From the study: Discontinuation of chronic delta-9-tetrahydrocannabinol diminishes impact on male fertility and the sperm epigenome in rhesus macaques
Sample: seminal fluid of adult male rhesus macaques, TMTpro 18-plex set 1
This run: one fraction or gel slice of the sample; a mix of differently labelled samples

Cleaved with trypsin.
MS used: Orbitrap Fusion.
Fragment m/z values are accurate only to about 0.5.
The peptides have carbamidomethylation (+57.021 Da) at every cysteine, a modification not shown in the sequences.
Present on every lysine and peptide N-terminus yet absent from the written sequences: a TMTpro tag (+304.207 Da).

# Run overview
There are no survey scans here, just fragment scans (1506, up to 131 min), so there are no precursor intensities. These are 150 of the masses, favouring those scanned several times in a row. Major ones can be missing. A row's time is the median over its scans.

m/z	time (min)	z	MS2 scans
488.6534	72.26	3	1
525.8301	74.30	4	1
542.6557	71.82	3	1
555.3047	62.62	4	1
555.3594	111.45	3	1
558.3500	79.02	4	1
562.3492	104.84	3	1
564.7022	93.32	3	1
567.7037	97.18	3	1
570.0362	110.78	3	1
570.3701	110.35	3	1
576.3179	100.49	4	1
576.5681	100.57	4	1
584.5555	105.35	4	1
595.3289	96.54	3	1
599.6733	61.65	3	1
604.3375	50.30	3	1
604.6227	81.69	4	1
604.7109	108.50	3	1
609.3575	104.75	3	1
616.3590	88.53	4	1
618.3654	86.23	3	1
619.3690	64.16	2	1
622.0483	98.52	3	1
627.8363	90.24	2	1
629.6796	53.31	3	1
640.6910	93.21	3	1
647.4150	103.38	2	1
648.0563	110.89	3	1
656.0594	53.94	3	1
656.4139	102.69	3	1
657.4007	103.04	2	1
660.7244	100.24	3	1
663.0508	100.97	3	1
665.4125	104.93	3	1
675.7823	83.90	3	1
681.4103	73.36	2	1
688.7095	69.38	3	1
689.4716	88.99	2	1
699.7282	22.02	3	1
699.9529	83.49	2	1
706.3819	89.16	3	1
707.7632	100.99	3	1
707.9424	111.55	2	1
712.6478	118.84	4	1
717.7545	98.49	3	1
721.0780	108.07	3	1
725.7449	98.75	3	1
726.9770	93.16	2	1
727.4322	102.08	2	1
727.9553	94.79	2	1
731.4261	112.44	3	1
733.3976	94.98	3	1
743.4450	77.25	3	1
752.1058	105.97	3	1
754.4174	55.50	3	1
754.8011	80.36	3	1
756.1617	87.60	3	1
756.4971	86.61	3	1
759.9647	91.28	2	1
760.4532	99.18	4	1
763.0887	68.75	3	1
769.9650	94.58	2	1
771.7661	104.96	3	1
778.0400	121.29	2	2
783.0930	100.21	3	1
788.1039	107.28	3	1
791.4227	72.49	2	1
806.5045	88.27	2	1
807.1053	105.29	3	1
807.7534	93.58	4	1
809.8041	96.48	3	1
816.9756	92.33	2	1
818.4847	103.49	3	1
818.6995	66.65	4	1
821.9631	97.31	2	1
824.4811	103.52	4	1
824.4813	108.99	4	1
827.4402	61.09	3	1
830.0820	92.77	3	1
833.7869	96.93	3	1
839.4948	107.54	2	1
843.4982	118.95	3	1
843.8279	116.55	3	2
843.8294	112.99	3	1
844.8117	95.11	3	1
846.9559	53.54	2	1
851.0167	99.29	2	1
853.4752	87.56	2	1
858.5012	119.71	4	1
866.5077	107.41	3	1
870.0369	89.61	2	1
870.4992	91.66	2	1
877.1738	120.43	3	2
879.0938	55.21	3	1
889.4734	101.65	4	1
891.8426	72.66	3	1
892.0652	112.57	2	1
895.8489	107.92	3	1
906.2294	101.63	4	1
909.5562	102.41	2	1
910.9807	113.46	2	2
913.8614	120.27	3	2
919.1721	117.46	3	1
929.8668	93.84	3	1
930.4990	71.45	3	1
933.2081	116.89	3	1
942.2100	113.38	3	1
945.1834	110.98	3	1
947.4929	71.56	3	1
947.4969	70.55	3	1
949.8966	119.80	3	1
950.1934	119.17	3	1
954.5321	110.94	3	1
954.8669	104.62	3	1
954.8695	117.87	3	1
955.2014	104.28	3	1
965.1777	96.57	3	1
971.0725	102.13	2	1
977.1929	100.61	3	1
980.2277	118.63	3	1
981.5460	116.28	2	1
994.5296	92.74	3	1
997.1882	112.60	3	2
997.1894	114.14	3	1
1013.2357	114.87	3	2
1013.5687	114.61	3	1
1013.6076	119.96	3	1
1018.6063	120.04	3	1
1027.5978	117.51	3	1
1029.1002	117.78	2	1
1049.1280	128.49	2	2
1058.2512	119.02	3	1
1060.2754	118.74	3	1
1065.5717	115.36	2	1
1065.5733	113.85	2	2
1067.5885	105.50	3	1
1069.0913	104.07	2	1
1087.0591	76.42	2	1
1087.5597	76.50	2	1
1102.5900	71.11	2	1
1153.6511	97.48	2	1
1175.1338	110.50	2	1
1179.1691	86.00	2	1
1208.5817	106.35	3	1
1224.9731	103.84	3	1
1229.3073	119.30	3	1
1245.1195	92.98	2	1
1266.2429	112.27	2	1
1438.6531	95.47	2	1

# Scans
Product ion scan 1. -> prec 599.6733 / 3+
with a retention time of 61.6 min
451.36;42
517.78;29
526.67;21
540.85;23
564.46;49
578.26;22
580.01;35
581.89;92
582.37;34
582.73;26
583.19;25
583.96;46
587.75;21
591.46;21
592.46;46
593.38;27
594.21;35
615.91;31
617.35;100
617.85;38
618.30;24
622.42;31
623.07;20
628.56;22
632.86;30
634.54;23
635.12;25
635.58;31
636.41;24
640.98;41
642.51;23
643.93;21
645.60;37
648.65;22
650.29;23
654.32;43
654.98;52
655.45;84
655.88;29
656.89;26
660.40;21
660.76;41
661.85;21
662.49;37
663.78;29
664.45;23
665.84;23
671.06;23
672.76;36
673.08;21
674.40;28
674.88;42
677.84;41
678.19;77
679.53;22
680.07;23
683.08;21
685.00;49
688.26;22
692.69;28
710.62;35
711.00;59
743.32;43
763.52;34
Fragment assignments: 581.89 -> b7++, 564.46 -> y2, 451.36 -> y1, 763.52 -> y4, 635.58 -> y3, 615.91 -> y8++, 517.78 -> b6++
Candidate: DFACVHQALK (0.90)
From: Plasma protease C1 inhibitor (SERPING1, F7F4G6)

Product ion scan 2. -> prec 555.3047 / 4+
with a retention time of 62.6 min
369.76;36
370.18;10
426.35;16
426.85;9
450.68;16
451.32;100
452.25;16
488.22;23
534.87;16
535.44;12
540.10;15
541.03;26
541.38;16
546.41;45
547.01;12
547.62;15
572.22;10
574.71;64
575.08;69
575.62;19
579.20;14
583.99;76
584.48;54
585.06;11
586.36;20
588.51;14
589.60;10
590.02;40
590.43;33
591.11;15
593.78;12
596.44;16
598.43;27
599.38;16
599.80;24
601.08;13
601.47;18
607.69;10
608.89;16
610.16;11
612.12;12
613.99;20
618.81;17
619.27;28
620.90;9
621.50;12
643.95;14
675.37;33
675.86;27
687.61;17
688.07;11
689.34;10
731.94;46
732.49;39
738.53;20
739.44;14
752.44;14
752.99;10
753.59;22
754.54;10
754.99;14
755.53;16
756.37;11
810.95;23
Fragment assignments: 451.32 -> y1, 731.94 -> b10++, 590.02 -> b13+++, 675.37 -> b9++, 598.43 -> y2, 810.95 -> b12++, 618.81 -> b8++, 452.25 -> y1 M+1, 689.34 -> b3
Candidate: HSCPHPSEILGTFK (0.95)
From: Glutathione peroxidase (GPX5, F6Q074)

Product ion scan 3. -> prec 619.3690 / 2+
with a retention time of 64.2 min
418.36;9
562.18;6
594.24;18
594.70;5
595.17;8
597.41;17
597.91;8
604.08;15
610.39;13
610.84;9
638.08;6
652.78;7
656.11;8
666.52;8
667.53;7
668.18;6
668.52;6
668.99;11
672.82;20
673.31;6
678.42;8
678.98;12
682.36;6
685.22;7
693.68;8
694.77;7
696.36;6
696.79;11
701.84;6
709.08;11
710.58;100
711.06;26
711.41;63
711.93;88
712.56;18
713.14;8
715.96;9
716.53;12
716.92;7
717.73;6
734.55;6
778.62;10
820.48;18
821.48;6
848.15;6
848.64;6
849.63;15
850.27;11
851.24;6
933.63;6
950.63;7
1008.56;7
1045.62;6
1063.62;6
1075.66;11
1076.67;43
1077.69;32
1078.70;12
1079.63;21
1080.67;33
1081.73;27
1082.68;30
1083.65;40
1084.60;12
Fragment assignments: 820.48 -> y7, 849.63 -> b5, 610.39 -> prec-H2O++, 778.62 -> b4, 418.36 -> b1, 950.63 -> b6, 1063.62 -> b7, 1045.62 -> b7-H2O
Candidate: LCTVATLR (0.90)
From: Albumin (ALB, Q28522)

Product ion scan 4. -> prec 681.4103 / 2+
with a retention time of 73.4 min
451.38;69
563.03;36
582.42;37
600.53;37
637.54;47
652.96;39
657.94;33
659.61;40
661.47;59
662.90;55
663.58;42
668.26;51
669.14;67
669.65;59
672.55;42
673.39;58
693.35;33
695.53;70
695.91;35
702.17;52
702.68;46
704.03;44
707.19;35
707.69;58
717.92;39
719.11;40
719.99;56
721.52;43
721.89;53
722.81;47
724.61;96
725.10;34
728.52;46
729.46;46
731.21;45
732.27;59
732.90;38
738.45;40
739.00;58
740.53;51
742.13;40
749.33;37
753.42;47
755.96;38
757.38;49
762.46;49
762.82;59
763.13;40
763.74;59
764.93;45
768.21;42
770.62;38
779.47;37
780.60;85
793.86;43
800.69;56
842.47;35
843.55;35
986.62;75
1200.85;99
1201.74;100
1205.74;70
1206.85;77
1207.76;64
Fragment assignments: 780.60 -> b5, 986.62 -> y6, 695.53 -> y3, 451.38 -> y1, 672.55 -> prec-H2O++, 582.42 -> y2, 842.47 -> y4
Candidate: ASGFLMK (0.90)
From: Phosphoglycerate kinase (PGK2, F7H0D2)

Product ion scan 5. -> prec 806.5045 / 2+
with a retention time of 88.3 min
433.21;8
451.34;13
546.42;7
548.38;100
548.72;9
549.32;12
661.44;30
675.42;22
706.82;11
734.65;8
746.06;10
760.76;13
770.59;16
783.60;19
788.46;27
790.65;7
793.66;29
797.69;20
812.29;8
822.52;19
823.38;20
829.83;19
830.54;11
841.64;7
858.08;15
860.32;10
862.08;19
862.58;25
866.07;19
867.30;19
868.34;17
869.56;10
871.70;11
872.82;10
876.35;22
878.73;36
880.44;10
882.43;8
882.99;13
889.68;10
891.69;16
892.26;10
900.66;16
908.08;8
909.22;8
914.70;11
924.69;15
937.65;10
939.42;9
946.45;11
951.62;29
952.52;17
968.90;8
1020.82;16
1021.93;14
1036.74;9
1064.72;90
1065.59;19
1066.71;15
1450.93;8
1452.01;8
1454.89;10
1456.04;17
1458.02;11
Fragment assignments: 548.38 -> y2, 1064.72 -> b6, 661.44 -> y3, 951.62 -> b5, 788.46 -> b4, 675.42 -> b3, 797.69 -> prec-H2O++, 1065.59 -> b6 M+1, 952.52 -> b5 M+1, 451.34 -> y1, 937.65 -> y5, 433.21 -> b1, 546.42 -> b2
Candidate: QLELYLPK (0.99)
From: Serpin family A member 5 (SERPINA5, A0A5F8AF89)

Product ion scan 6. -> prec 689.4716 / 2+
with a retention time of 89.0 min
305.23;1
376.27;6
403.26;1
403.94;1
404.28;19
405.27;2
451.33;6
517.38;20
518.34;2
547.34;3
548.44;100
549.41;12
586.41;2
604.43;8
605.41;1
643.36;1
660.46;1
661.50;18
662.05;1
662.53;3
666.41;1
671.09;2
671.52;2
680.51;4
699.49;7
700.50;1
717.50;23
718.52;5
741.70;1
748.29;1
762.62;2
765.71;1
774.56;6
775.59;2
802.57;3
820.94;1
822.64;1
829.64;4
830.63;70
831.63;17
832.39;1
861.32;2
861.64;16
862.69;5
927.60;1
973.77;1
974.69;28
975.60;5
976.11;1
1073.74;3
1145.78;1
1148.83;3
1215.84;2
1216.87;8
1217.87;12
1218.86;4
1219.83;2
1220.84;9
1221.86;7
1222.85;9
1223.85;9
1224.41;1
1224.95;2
Fragment assignments: 548.44 -> y2, 830.63 -> b5, 974.69 -> y6, 717.50 -> b4, 517.38 -> b2, 404.28 -> b1, 661.50 -> y3, 831.63 -> b5 M+1, 861.64 -> y5, 549.41 -> y2 M+1, 604.43 -> b3, 699.49 -> b4-H2O, 451.33 -> y1, 774.56 -> y4, 376.27 -> a1, 862.69 -> y5 M+1, 975.60 -> y6 M+1, 718.52 -> b4 M+1, 680.51 -> prec-H2O++, 802.57 -> a5, 518.34 -> b2 M+1, 405.27 -> b1 M+1, 775.59 -> y4 M+1, 605.41 -> b3 M+1, 700.50 -> b4-H2O M+1
Candidate: VISLLPK (0.99)
From: Phosphatidylethanolamine binding protein 4 (PEBP4, F6S0N0)

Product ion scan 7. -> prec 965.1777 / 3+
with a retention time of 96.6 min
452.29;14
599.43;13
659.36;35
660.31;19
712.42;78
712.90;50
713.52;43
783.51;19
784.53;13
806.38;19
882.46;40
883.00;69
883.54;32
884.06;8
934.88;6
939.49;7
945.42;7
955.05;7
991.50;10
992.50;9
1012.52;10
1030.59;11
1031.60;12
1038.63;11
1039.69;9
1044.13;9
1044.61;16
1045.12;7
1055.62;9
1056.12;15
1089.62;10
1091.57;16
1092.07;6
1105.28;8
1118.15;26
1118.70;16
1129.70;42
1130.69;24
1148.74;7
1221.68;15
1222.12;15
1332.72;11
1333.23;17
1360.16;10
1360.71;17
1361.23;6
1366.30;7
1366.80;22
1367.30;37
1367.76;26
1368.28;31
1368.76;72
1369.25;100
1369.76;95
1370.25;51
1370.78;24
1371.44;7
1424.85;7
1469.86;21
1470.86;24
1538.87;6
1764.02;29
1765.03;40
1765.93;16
Fragment assignments: 712.42 -> b3, 883.00 -> y13++, 712.90 -> y9++, 1129.70 -> b7, 1765.03 -> y13, 659.36 -> y5, 1118.15 -> b15++, 1470.86 -> b11 M+1, 1130.69 -> b7 M+1, 1469.86 -> b11, 783.51 -> b4, 806.38 -> y6, 660.31 -> y5 M+1, 1765.93 -> y13 M+1, 1044.61 -> b14++, 1091.57 -> y17++, 1056.12 -> y16++, 1221.68 -> y19++, 452.29 -> b1, 599.43 -> b2, 1030.59 -> b6, 1360.16 -> b19++, 1012.52 -> y15++ or b6-H2O, 1424.85 -> y9
Candidate: FFLASCVPGADKGQ[+0.9840]FPNLCR (0.95)
From: Lactotransferrin (LTF, F7BYZ5)

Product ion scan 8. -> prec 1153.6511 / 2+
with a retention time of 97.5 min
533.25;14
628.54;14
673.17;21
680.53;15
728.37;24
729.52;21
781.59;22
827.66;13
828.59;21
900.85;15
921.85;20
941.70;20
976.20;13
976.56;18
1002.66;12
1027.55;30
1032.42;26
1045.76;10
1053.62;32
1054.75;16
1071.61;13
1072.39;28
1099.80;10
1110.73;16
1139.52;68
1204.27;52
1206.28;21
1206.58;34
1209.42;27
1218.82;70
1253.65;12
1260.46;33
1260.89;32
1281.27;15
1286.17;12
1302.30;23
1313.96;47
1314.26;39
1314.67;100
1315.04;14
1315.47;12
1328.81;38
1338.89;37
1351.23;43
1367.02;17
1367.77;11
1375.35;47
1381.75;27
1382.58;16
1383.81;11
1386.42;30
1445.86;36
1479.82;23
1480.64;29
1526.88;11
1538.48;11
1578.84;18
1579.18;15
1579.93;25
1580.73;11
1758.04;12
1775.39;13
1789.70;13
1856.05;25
Fragment assignments: 1053.62 -> y6, 1856.05 -> b13, 728.37 -> y3, 1479.82 -> b10, 781.59 -> b4, 1578.84 -> b11, 1054.75 -> y6 M+1, 680.53 -> b3, 533.25 -> b2, 827.66 -> y4, 1253.65 -> b8
Candidate: DIFTTQNELLVYNK (0.90)
From: Semenogelin-2 (SEMG2, Q95196)

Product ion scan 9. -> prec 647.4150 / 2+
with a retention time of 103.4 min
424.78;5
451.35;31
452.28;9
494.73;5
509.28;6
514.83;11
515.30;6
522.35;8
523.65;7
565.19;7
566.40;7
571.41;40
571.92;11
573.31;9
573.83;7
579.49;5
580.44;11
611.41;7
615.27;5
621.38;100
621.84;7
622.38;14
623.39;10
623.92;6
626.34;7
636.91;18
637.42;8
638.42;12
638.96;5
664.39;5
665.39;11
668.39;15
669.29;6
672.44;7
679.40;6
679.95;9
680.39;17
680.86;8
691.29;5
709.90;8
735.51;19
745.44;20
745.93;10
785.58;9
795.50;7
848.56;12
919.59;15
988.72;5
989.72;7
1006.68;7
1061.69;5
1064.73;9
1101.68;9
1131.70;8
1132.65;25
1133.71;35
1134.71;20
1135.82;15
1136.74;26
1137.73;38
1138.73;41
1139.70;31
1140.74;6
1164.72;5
Fragment assignments: 735.51 -> b4, 919.59 -> b6, 848.56 -> b5, 638.42 -> prec-H2O++, 1101.68 -> b8-H2O, 785.58 -> y7, 1006.68 -> b7, 672.44 -> y6, 509.28 -> b2, 988.72 -> b7-H2O
Candidate: GFLLLASLR (0.90)
From: Thrombospondin-1 (THBS1, F6WIY2)

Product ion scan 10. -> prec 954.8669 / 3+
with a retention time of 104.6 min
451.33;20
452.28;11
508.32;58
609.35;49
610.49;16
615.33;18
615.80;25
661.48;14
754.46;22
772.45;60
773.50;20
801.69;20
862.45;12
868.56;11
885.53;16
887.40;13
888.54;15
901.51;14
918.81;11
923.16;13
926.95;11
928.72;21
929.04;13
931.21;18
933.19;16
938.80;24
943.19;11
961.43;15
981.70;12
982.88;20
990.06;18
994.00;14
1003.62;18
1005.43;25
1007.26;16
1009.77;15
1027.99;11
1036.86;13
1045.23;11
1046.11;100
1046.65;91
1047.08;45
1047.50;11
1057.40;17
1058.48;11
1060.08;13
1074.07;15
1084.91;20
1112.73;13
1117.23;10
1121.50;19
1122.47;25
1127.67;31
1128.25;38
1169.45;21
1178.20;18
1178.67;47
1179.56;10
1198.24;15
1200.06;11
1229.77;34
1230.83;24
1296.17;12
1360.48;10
Fragment assignments: 1046.11 -> b17++, 772.45 -> y4, 508.32 -> y2, 609.35 -> y3, 1127.67 -> b18++, 754.46 -> y4-H2O, 451.33 -> y1, 773.50 -> y4 M+1, 931.21 -> y14++, 1178.20 -> b19++, 610.49 -> y3 M+1, 885.53 -> y5, 661.48 -> b4
Candidate: TAALQNVNISGSFELQLYTGK (0.90)
From: Protein-glutamine gamma-glutamyltransferase 4 (TGM4, A0A5F8AHV0)

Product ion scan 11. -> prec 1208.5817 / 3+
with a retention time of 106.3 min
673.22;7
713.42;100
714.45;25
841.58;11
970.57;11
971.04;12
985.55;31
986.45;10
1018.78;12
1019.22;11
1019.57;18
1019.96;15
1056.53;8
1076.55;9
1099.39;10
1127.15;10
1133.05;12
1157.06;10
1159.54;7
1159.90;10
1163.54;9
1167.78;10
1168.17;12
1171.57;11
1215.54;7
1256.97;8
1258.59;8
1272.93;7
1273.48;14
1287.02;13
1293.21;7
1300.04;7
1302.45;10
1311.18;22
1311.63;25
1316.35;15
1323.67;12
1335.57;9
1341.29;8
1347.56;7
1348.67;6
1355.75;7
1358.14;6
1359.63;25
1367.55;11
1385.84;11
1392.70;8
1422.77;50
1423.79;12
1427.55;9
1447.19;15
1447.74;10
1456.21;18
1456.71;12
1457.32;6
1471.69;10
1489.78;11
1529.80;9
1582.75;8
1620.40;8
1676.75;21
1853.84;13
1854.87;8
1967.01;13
Fragment assignments: 713.42 -> y6, 1422.77 -> b12, 985.55 -> y9, 1359.63 -> y12, 714.45 -> y6 M+1, 1311.18 -> b23-H2O++, 1676.75 -> b30++, 1456.21 -> b26++, 1447.19 -> b26-H2O++, 1967.01 -> b17, 1853.84 -> b16, 1323.67 -> b11, 1133.05 -> b20++, 1423.79 -> b12 M+1, 841.58 -> y7, 1171.57 -> y10, 986.45 -> y9 M+1, 1076.55 -> b19++, 1529.80 -> y14, 1056.53 -> b8, 1582.75 -> b13, 1854.87 -> b16 M+1, 1258.59 -> y11, 1620.40 -> b29++, 1347.56 -> y26-H2O++
Candidate: STCSGDSGGPLVCDGVLQGITSWGSQPCALPR (0.90)
From: Prostate-specific antigen (KLK3, P33619)

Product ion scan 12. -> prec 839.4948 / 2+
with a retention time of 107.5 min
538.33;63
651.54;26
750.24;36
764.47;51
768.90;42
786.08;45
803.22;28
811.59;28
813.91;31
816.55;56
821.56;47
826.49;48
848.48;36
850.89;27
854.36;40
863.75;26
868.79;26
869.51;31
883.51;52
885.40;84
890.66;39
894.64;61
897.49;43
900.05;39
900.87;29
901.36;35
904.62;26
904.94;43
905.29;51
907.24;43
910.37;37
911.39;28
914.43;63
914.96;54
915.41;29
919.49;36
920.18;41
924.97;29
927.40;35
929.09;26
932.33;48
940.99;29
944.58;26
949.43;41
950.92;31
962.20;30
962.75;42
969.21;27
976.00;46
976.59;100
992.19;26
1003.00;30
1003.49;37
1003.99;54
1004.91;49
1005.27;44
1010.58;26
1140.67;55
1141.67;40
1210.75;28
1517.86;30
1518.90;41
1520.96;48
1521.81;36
Fragment assignments: 914.43 -> b5, 538.33 -> y2, 1140.67 -> b7, 764.47 -> y4, 1141.67 -> b7 M+1, 1210.75 -> y8, 651.54 -> y3, 1010.58 -> y6
Candidate: YSLMDLLSK (0.90)
From: Myosin-IIIa (MYO3A, A0A1D5Q7I9)

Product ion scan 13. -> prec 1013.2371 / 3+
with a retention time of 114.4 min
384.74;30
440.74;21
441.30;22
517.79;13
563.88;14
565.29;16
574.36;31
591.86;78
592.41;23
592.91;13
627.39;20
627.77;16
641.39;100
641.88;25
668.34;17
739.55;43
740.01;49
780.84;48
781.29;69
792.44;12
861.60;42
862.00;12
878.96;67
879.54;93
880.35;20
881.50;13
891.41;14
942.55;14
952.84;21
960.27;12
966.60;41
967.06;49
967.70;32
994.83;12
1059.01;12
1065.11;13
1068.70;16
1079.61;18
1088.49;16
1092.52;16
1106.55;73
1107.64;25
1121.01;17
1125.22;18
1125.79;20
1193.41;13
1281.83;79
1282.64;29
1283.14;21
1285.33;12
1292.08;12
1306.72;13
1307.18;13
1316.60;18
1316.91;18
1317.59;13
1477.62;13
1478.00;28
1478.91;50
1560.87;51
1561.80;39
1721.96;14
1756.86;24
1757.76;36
Fragment assignments: 641.39 -> b10++, 1281.83 -> b10, 591.86 -> b9++, 1106.55 -> y7, 781.29 -> y11++, 878.96 -> y13++, 1560.87 -> y11, 967.06 -> b16++, 739.55 -> b12++, 861.60 -> b14++, 1561.80 -> y11 M+1, 574.36 -> b3, 384.74 -> b5++, 1282.64 -> b10 M+1, 1478.00 -> b12, 1107.64 -> y7 M+1, 1756.86 -> y13, 440.74 -> y5++, 1125.79 -> b8, 1316.60 -> y9, 668.34 -> y3, 1088.49 -> y7-H2O, 1721.96 -> b14, 1285.33 -> b22-H2O++
Candidate: AVVHGILMGVPVPFPIPEPDGCK (0.99)
From: NPC intracellular cholesterol transporter 2 (NPC2, I0FNJ1)

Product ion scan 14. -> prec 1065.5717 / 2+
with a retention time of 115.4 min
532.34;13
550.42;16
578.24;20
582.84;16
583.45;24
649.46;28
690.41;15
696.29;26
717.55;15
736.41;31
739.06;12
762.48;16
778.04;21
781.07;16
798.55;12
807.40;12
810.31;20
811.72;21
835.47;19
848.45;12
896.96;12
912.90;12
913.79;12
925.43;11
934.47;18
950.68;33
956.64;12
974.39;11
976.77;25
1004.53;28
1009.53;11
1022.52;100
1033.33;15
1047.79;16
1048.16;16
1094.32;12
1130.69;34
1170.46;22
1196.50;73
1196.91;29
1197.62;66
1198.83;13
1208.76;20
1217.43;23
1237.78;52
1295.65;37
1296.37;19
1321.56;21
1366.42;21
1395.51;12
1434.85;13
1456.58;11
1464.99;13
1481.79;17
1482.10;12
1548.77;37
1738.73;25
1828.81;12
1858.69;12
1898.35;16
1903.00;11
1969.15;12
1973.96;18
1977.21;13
Fragment assignments: 1196.50 -> y9, 1295.65 -> y10, 1548.77 -> b12, 736.41 -> b5, 649.46 -> b4, 696.29 -> y5, 1738.73 -> y15, 810.31 -> y6, 835.47 -> b6, 934.47 -> b7, 1481.79 -> y12, 532.34 -> b3-H2O, 1434.85 -> b11, 807.40 -> a6
Candidate: SGTVSVVCLLNNFYPR (0.99)
From: IGKC*02 (IGKC, A0AA48P8U3)

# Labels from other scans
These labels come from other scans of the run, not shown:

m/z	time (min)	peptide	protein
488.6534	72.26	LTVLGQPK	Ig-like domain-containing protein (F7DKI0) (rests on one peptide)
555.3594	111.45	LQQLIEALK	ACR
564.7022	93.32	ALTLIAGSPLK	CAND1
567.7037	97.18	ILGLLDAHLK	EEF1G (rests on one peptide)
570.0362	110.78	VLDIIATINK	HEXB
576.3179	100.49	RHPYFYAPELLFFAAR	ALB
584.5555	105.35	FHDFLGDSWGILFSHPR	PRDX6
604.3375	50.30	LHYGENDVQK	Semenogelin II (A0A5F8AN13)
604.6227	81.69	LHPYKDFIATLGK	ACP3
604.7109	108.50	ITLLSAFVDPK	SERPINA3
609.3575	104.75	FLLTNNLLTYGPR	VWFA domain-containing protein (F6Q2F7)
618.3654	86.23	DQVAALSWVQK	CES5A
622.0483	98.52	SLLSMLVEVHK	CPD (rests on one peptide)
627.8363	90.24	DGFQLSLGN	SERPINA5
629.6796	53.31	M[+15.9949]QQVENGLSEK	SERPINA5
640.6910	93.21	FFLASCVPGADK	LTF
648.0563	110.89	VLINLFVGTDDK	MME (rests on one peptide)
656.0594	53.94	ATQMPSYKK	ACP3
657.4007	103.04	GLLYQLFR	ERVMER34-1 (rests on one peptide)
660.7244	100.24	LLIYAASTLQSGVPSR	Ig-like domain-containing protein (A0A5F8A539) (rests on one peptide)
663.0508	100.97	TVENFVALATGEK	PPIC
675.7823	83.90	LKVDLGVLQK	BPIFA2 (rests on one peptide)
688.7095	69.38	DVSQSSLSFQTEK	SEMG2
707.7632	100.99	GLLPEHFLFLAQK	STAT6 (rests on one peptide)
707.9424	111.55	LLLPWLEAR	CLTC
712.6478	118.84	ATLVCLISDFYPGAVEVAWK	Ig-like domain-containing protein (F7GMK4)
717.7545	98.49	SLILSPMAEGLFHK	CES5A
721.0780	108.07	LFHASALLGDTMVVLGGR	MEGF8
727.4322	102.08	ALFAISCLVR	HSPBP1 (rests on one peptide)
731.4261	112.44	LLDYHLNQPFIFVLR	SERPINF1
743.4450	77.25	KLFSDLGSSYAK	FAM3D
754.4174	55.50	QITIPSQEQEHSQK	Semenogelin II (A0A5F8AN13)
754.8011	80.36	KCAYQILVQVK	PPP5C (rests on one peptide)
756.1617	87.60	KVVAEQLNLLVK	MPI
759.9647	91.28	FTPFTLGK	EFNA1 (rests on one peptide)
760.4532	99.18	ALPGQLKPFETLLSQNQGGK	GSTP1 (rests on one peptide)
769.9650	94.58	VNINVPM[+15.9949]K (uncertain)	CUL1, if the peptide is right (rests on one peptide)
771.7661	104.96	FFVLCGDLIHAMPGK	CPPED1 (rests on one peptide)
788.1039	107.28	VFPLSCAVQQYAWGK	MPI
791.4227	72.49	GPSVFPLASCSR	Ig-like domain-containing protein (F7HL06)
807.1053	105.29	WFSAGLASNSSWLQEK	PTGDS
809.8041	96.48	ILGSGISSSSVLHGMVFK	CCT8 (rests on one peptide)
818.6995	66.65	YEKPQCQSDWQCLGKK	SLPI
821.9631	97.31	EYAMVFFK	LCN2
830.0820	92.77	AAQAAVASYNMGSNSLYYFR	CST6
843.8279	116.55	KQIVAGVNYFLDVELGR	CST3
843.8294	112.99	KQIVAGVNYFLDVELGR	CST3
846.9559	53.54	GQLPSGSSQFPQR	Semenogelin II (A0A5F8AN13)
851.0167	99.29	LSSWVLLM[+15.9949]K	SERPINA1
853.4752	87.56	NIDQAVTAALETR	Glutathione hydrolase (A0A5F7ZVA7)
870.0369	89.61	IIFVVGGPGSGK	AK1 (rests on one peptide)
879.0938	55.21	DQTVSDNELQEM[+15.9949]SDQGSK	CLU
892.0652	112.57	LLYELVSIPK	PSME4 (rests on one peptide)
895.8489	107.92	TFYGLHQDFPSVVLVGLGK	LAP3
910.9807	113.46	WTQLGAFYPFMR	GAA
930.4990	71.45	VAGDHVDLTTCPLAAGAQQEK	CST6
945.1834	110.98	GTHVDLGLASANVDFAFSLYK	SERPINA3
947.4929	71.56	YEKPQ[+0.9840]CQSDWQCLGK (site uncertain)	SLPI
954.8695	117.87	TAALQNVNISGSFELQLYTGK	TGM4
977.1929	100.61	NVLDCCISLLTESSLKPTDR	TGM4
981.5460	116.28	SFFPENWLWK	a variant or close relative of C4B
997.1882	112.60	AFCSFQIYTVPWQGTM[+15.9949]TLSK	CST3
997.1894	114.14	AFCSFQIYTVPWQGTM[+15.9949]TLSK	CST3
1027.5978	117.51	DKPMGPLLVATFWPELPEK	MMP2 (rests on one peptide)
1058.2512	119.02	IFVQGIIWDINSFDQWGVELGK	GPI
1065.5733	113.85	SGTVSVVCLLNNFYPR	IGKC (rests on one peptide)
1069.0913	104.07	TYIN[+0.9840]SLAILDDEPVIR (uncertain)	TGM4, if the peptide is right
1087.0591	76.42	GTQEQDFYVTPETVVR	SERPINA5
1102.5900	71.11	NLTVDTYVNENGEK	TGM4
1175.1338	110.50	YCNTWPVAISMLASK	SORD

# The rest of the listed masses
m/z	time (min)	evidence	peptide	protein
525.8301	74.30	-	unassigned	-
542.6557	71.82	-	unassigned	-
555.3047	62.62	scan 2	HSCPHPSEILGTFK	GPX5
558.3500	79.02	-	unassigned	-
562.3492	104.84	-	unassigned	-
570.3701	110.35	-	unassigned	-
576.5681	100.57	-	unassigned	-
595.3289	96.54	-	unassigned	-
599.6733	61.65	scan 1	DFACVHQALK	SERPING1
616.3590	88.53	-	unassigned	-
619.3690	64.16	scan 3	LCTVATLR	ALB
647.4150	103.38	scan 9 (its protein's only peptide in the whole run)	GFLLLASLR	THBS1 (rests on one peptide)
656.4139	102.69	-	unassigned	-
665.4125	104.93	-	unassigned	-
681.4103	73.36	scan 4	ASGFLMK	PGK2
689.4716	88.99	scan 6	VISLLPK	PEBP4
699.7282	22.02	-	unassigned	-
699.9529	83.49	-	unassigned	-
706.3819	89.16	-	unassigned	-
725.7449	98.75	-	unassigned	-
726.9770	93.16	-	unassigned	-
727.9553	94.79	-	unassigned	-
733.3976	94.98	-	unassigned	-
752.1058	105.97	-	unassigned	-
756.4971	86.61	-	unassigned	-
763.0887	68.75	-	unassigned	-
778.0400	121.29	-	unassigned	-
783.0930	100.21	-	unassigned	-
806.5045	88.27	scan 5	QLELYLPK	SERPINA5
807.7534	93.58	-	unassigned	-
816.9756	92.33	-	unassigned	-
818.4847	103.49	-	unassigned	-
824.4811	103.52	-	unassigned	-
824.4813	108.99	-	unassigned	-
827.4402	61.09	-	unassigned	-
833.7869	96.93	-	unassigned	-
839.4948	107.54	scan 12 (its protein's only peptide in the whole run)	YSLMDLLSK	MYO3A (rests on one peptide)
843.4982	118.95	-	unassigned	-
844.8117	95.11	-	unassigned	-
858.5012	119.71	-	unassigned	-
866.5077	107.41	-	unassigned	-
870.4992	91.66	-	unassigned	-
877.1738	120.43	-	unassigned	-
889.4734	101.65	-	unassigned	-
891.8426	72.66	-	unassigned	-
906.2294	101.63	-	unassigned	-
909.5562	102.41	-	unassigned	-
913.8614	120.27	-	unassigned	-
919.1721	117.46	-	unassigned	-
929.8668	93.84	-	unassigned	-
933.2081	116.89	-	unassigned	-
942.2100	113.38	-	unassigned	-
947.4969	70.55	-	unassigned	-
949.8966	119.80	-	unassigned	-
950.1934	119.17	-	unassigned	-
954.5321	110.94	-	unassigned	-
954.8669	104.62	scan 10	TAALQNVNISGSFELQLYTGK	TGM4
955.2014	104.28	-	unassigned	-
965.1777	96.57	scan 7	FFLASCVPGADKGQ[+0.9840]FPNLCR	LTF
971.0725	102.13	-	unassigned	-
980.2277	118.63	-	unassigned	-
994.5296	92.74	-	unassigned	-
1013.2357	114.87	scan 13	AVVHGILMGVPVPFPIPEPDGCK	NPC2
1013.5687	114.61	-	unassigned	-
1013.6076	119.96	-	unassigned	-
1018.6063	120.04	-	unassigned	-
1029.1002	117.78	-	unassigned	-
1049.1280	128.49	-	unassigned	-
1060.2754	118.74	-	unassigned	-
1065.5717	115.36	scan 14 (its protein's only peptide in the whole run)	SGTVSVVCLLNNFYPR	IGKC (rests on one peptide)
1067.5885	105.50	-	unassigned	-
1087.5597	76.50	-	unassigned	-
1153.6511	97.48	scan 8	DIFTTQNELLVYNK	SEMG2
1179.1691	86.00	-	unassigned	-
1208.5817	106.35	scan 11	STCSGDSGGPLVCDGVLQGITSWGSQPCALPR	KLK3
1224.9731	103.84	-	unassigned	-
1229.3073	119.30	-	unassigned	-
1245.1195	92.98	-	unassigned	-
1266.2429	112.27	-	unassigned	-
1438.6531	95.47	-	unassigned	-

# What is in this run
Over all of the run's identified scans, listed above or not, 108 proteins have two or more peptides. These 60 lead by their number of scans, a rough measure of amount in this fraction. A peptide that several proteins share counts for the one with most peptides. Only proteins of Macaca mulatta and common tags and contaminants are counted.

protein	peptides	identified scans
Protein-glutamine gamma-glutamyltransferase 4 (TGM4, A0A5F8AHV0)	44	109
Albumin (ALB, Q28522)	35	43
NPC intracellular cholesterol transporter 2 (NPC2, I0FNJ1)	9	29
Cystatin-C (CST3, O19092)	8	26
Serpin family A member 5 (SERPINA5, A0A5F8AF89)	18	25
Lactotransferrin (LTF, F7BYZ5)	21	23
Semenogelin II (A0A5F8AN13)	16	19
acid phosphatase (ACP3, F7FVP6)	13	19
Glutathione peroxidase (GPX5, F6Q074)	8	17
Lysozyme C (LYZ, P30201)	4	15
Serpin family A member 3 (SERPINA3, F6SL92)	9	14
Beta-hexosaminidase (HEXB, A0A5F7ZGX4)	7	12
Phosphatidylethanolamine binding protein 4 (PEBP4, F6S0N0)	5	12
Ig-like domain-containing protein (F7HL06)	7	11
Carboxylic ester hydrolase (CES5A, F7AIM4)	10	10
Clusterin (CLU, A0A5F7ZJ02)	9	10
Lipocalin 2 (LCN2, H9H4D4)	9	10
Prostate-specific antigen (KLK3, P33619)	8	10
Semenogelin-2 (SEMG2, Q95196)	8	9
WAP four-disulfide core domain protein 5 (SLPI, A0A5F7ZQ54)	7	9
Lactoperoxidase (EGK_08576, G7NHR9)	6	9
Phosphoglycerate kinase (PGK2, F7H0D2)	8	8
Cytosol aminopeptidase (LAP3, F6TQJ2)	4	8
Plasma protease C1 inhibitor (SERPING1, F7F4G6)	7	7
Extracellular matrix protein 1 (ECM1, A0A5K1UPK1)	7	7
Glutathione hydrolase (LOC700936, A0A5F7ZVA7)	7	7
Prostaglandin-H2 D-isomerase (PTGDS, F7EEW0)	5	7
Lysosomal alpha-glucosidase (GAA, F7AD90)	4	7
Beta-microseminoprotein (MSMB, P25142)	6	6
Angiotensin-converting enzyme (ACE, A0A1D5R9B8)	4	6
Serpin family A member 4 (SERPINA4, A0A5F7ZU91)	4	6
Serotransferrin (TF, F7DHR8)	3	6
Lymphocyte cytosolic protein 1 (LCP1, F7HQU5)	3	6
Peroxiredoxin-6 (PRDX6, F7F6H0)	3	6
Alpha-1-antitrypsin (SERPINA1, F6U0C8)	5	5
Ig-like domain-containing protein (F7GMK4)	5	5
VWFA domain-containing protein (LOC715292, F6Q2F7)	4	5
ADAM metallopeptidase domain 7 (ADAM7, A0A5K1VF20)	4	5
Triosephosphate isomerase (TPI1, P15426)	3	5
Complement component C7 (C7, A0A1D5Q0A8)	3	5
Sorbitol dehydrogenase (SORD, F6XVN0)	3	5
Serpin family F member 2 (SERPINF2, F7BTD3)	2	5
FAM3 metabolism regulating signaling molecule D (FAM3D, A0A5F7ZB60)	2	5
Complement C3 (C3, H9EXI6)	4	4
Carbonic anhydrase (CA4, F6PNY6)	4	4
Epididymal sperm-binding protein 1 (ELSPBP1, D1YSI4)	4	4
Procollagen-lysine,2-oxoglutarate 5-dioxygenase 1 (EGK_00241, G7MGW2)	3	4
Glucose-6-phosphate isomerase (GPI, A0A1D5Q5F5)	3	4
Tripeptidyl-peptidase 1 (TPP1, F7BXH4)	3	4
Serine protease 22 (PRSS22, A0A1D5R5A4)	2	4
Acrosin (ACR, F7G426)	2	4
Ribonuclease T2 (RNASET2, F7ASF6)	2	4
Clathrin heavy chain (CLTC, I0FP57)	3	3
Elongation factor 2 (EEF2, A0A1D5QQX5)	3	3
Dipeptidyl peptidase 4 (DPP4, F6VRB0)	3	3
Heat shock 70 kDa protein 1-like (HSPA1L, F7CZ86)	3	3
BPI fold-containing family B member 1 (BPIFB1, A0A5F8A3R2)	3	3
Phospholipid transfer protein (PLTP, F6RAY8)	3	3
Rab GDP dissociation inhibitor (GDI2, H9ELY9)	3	3
Alpha-1-antitrypsin (LOC701220, A0A5F8ANV5)	3	3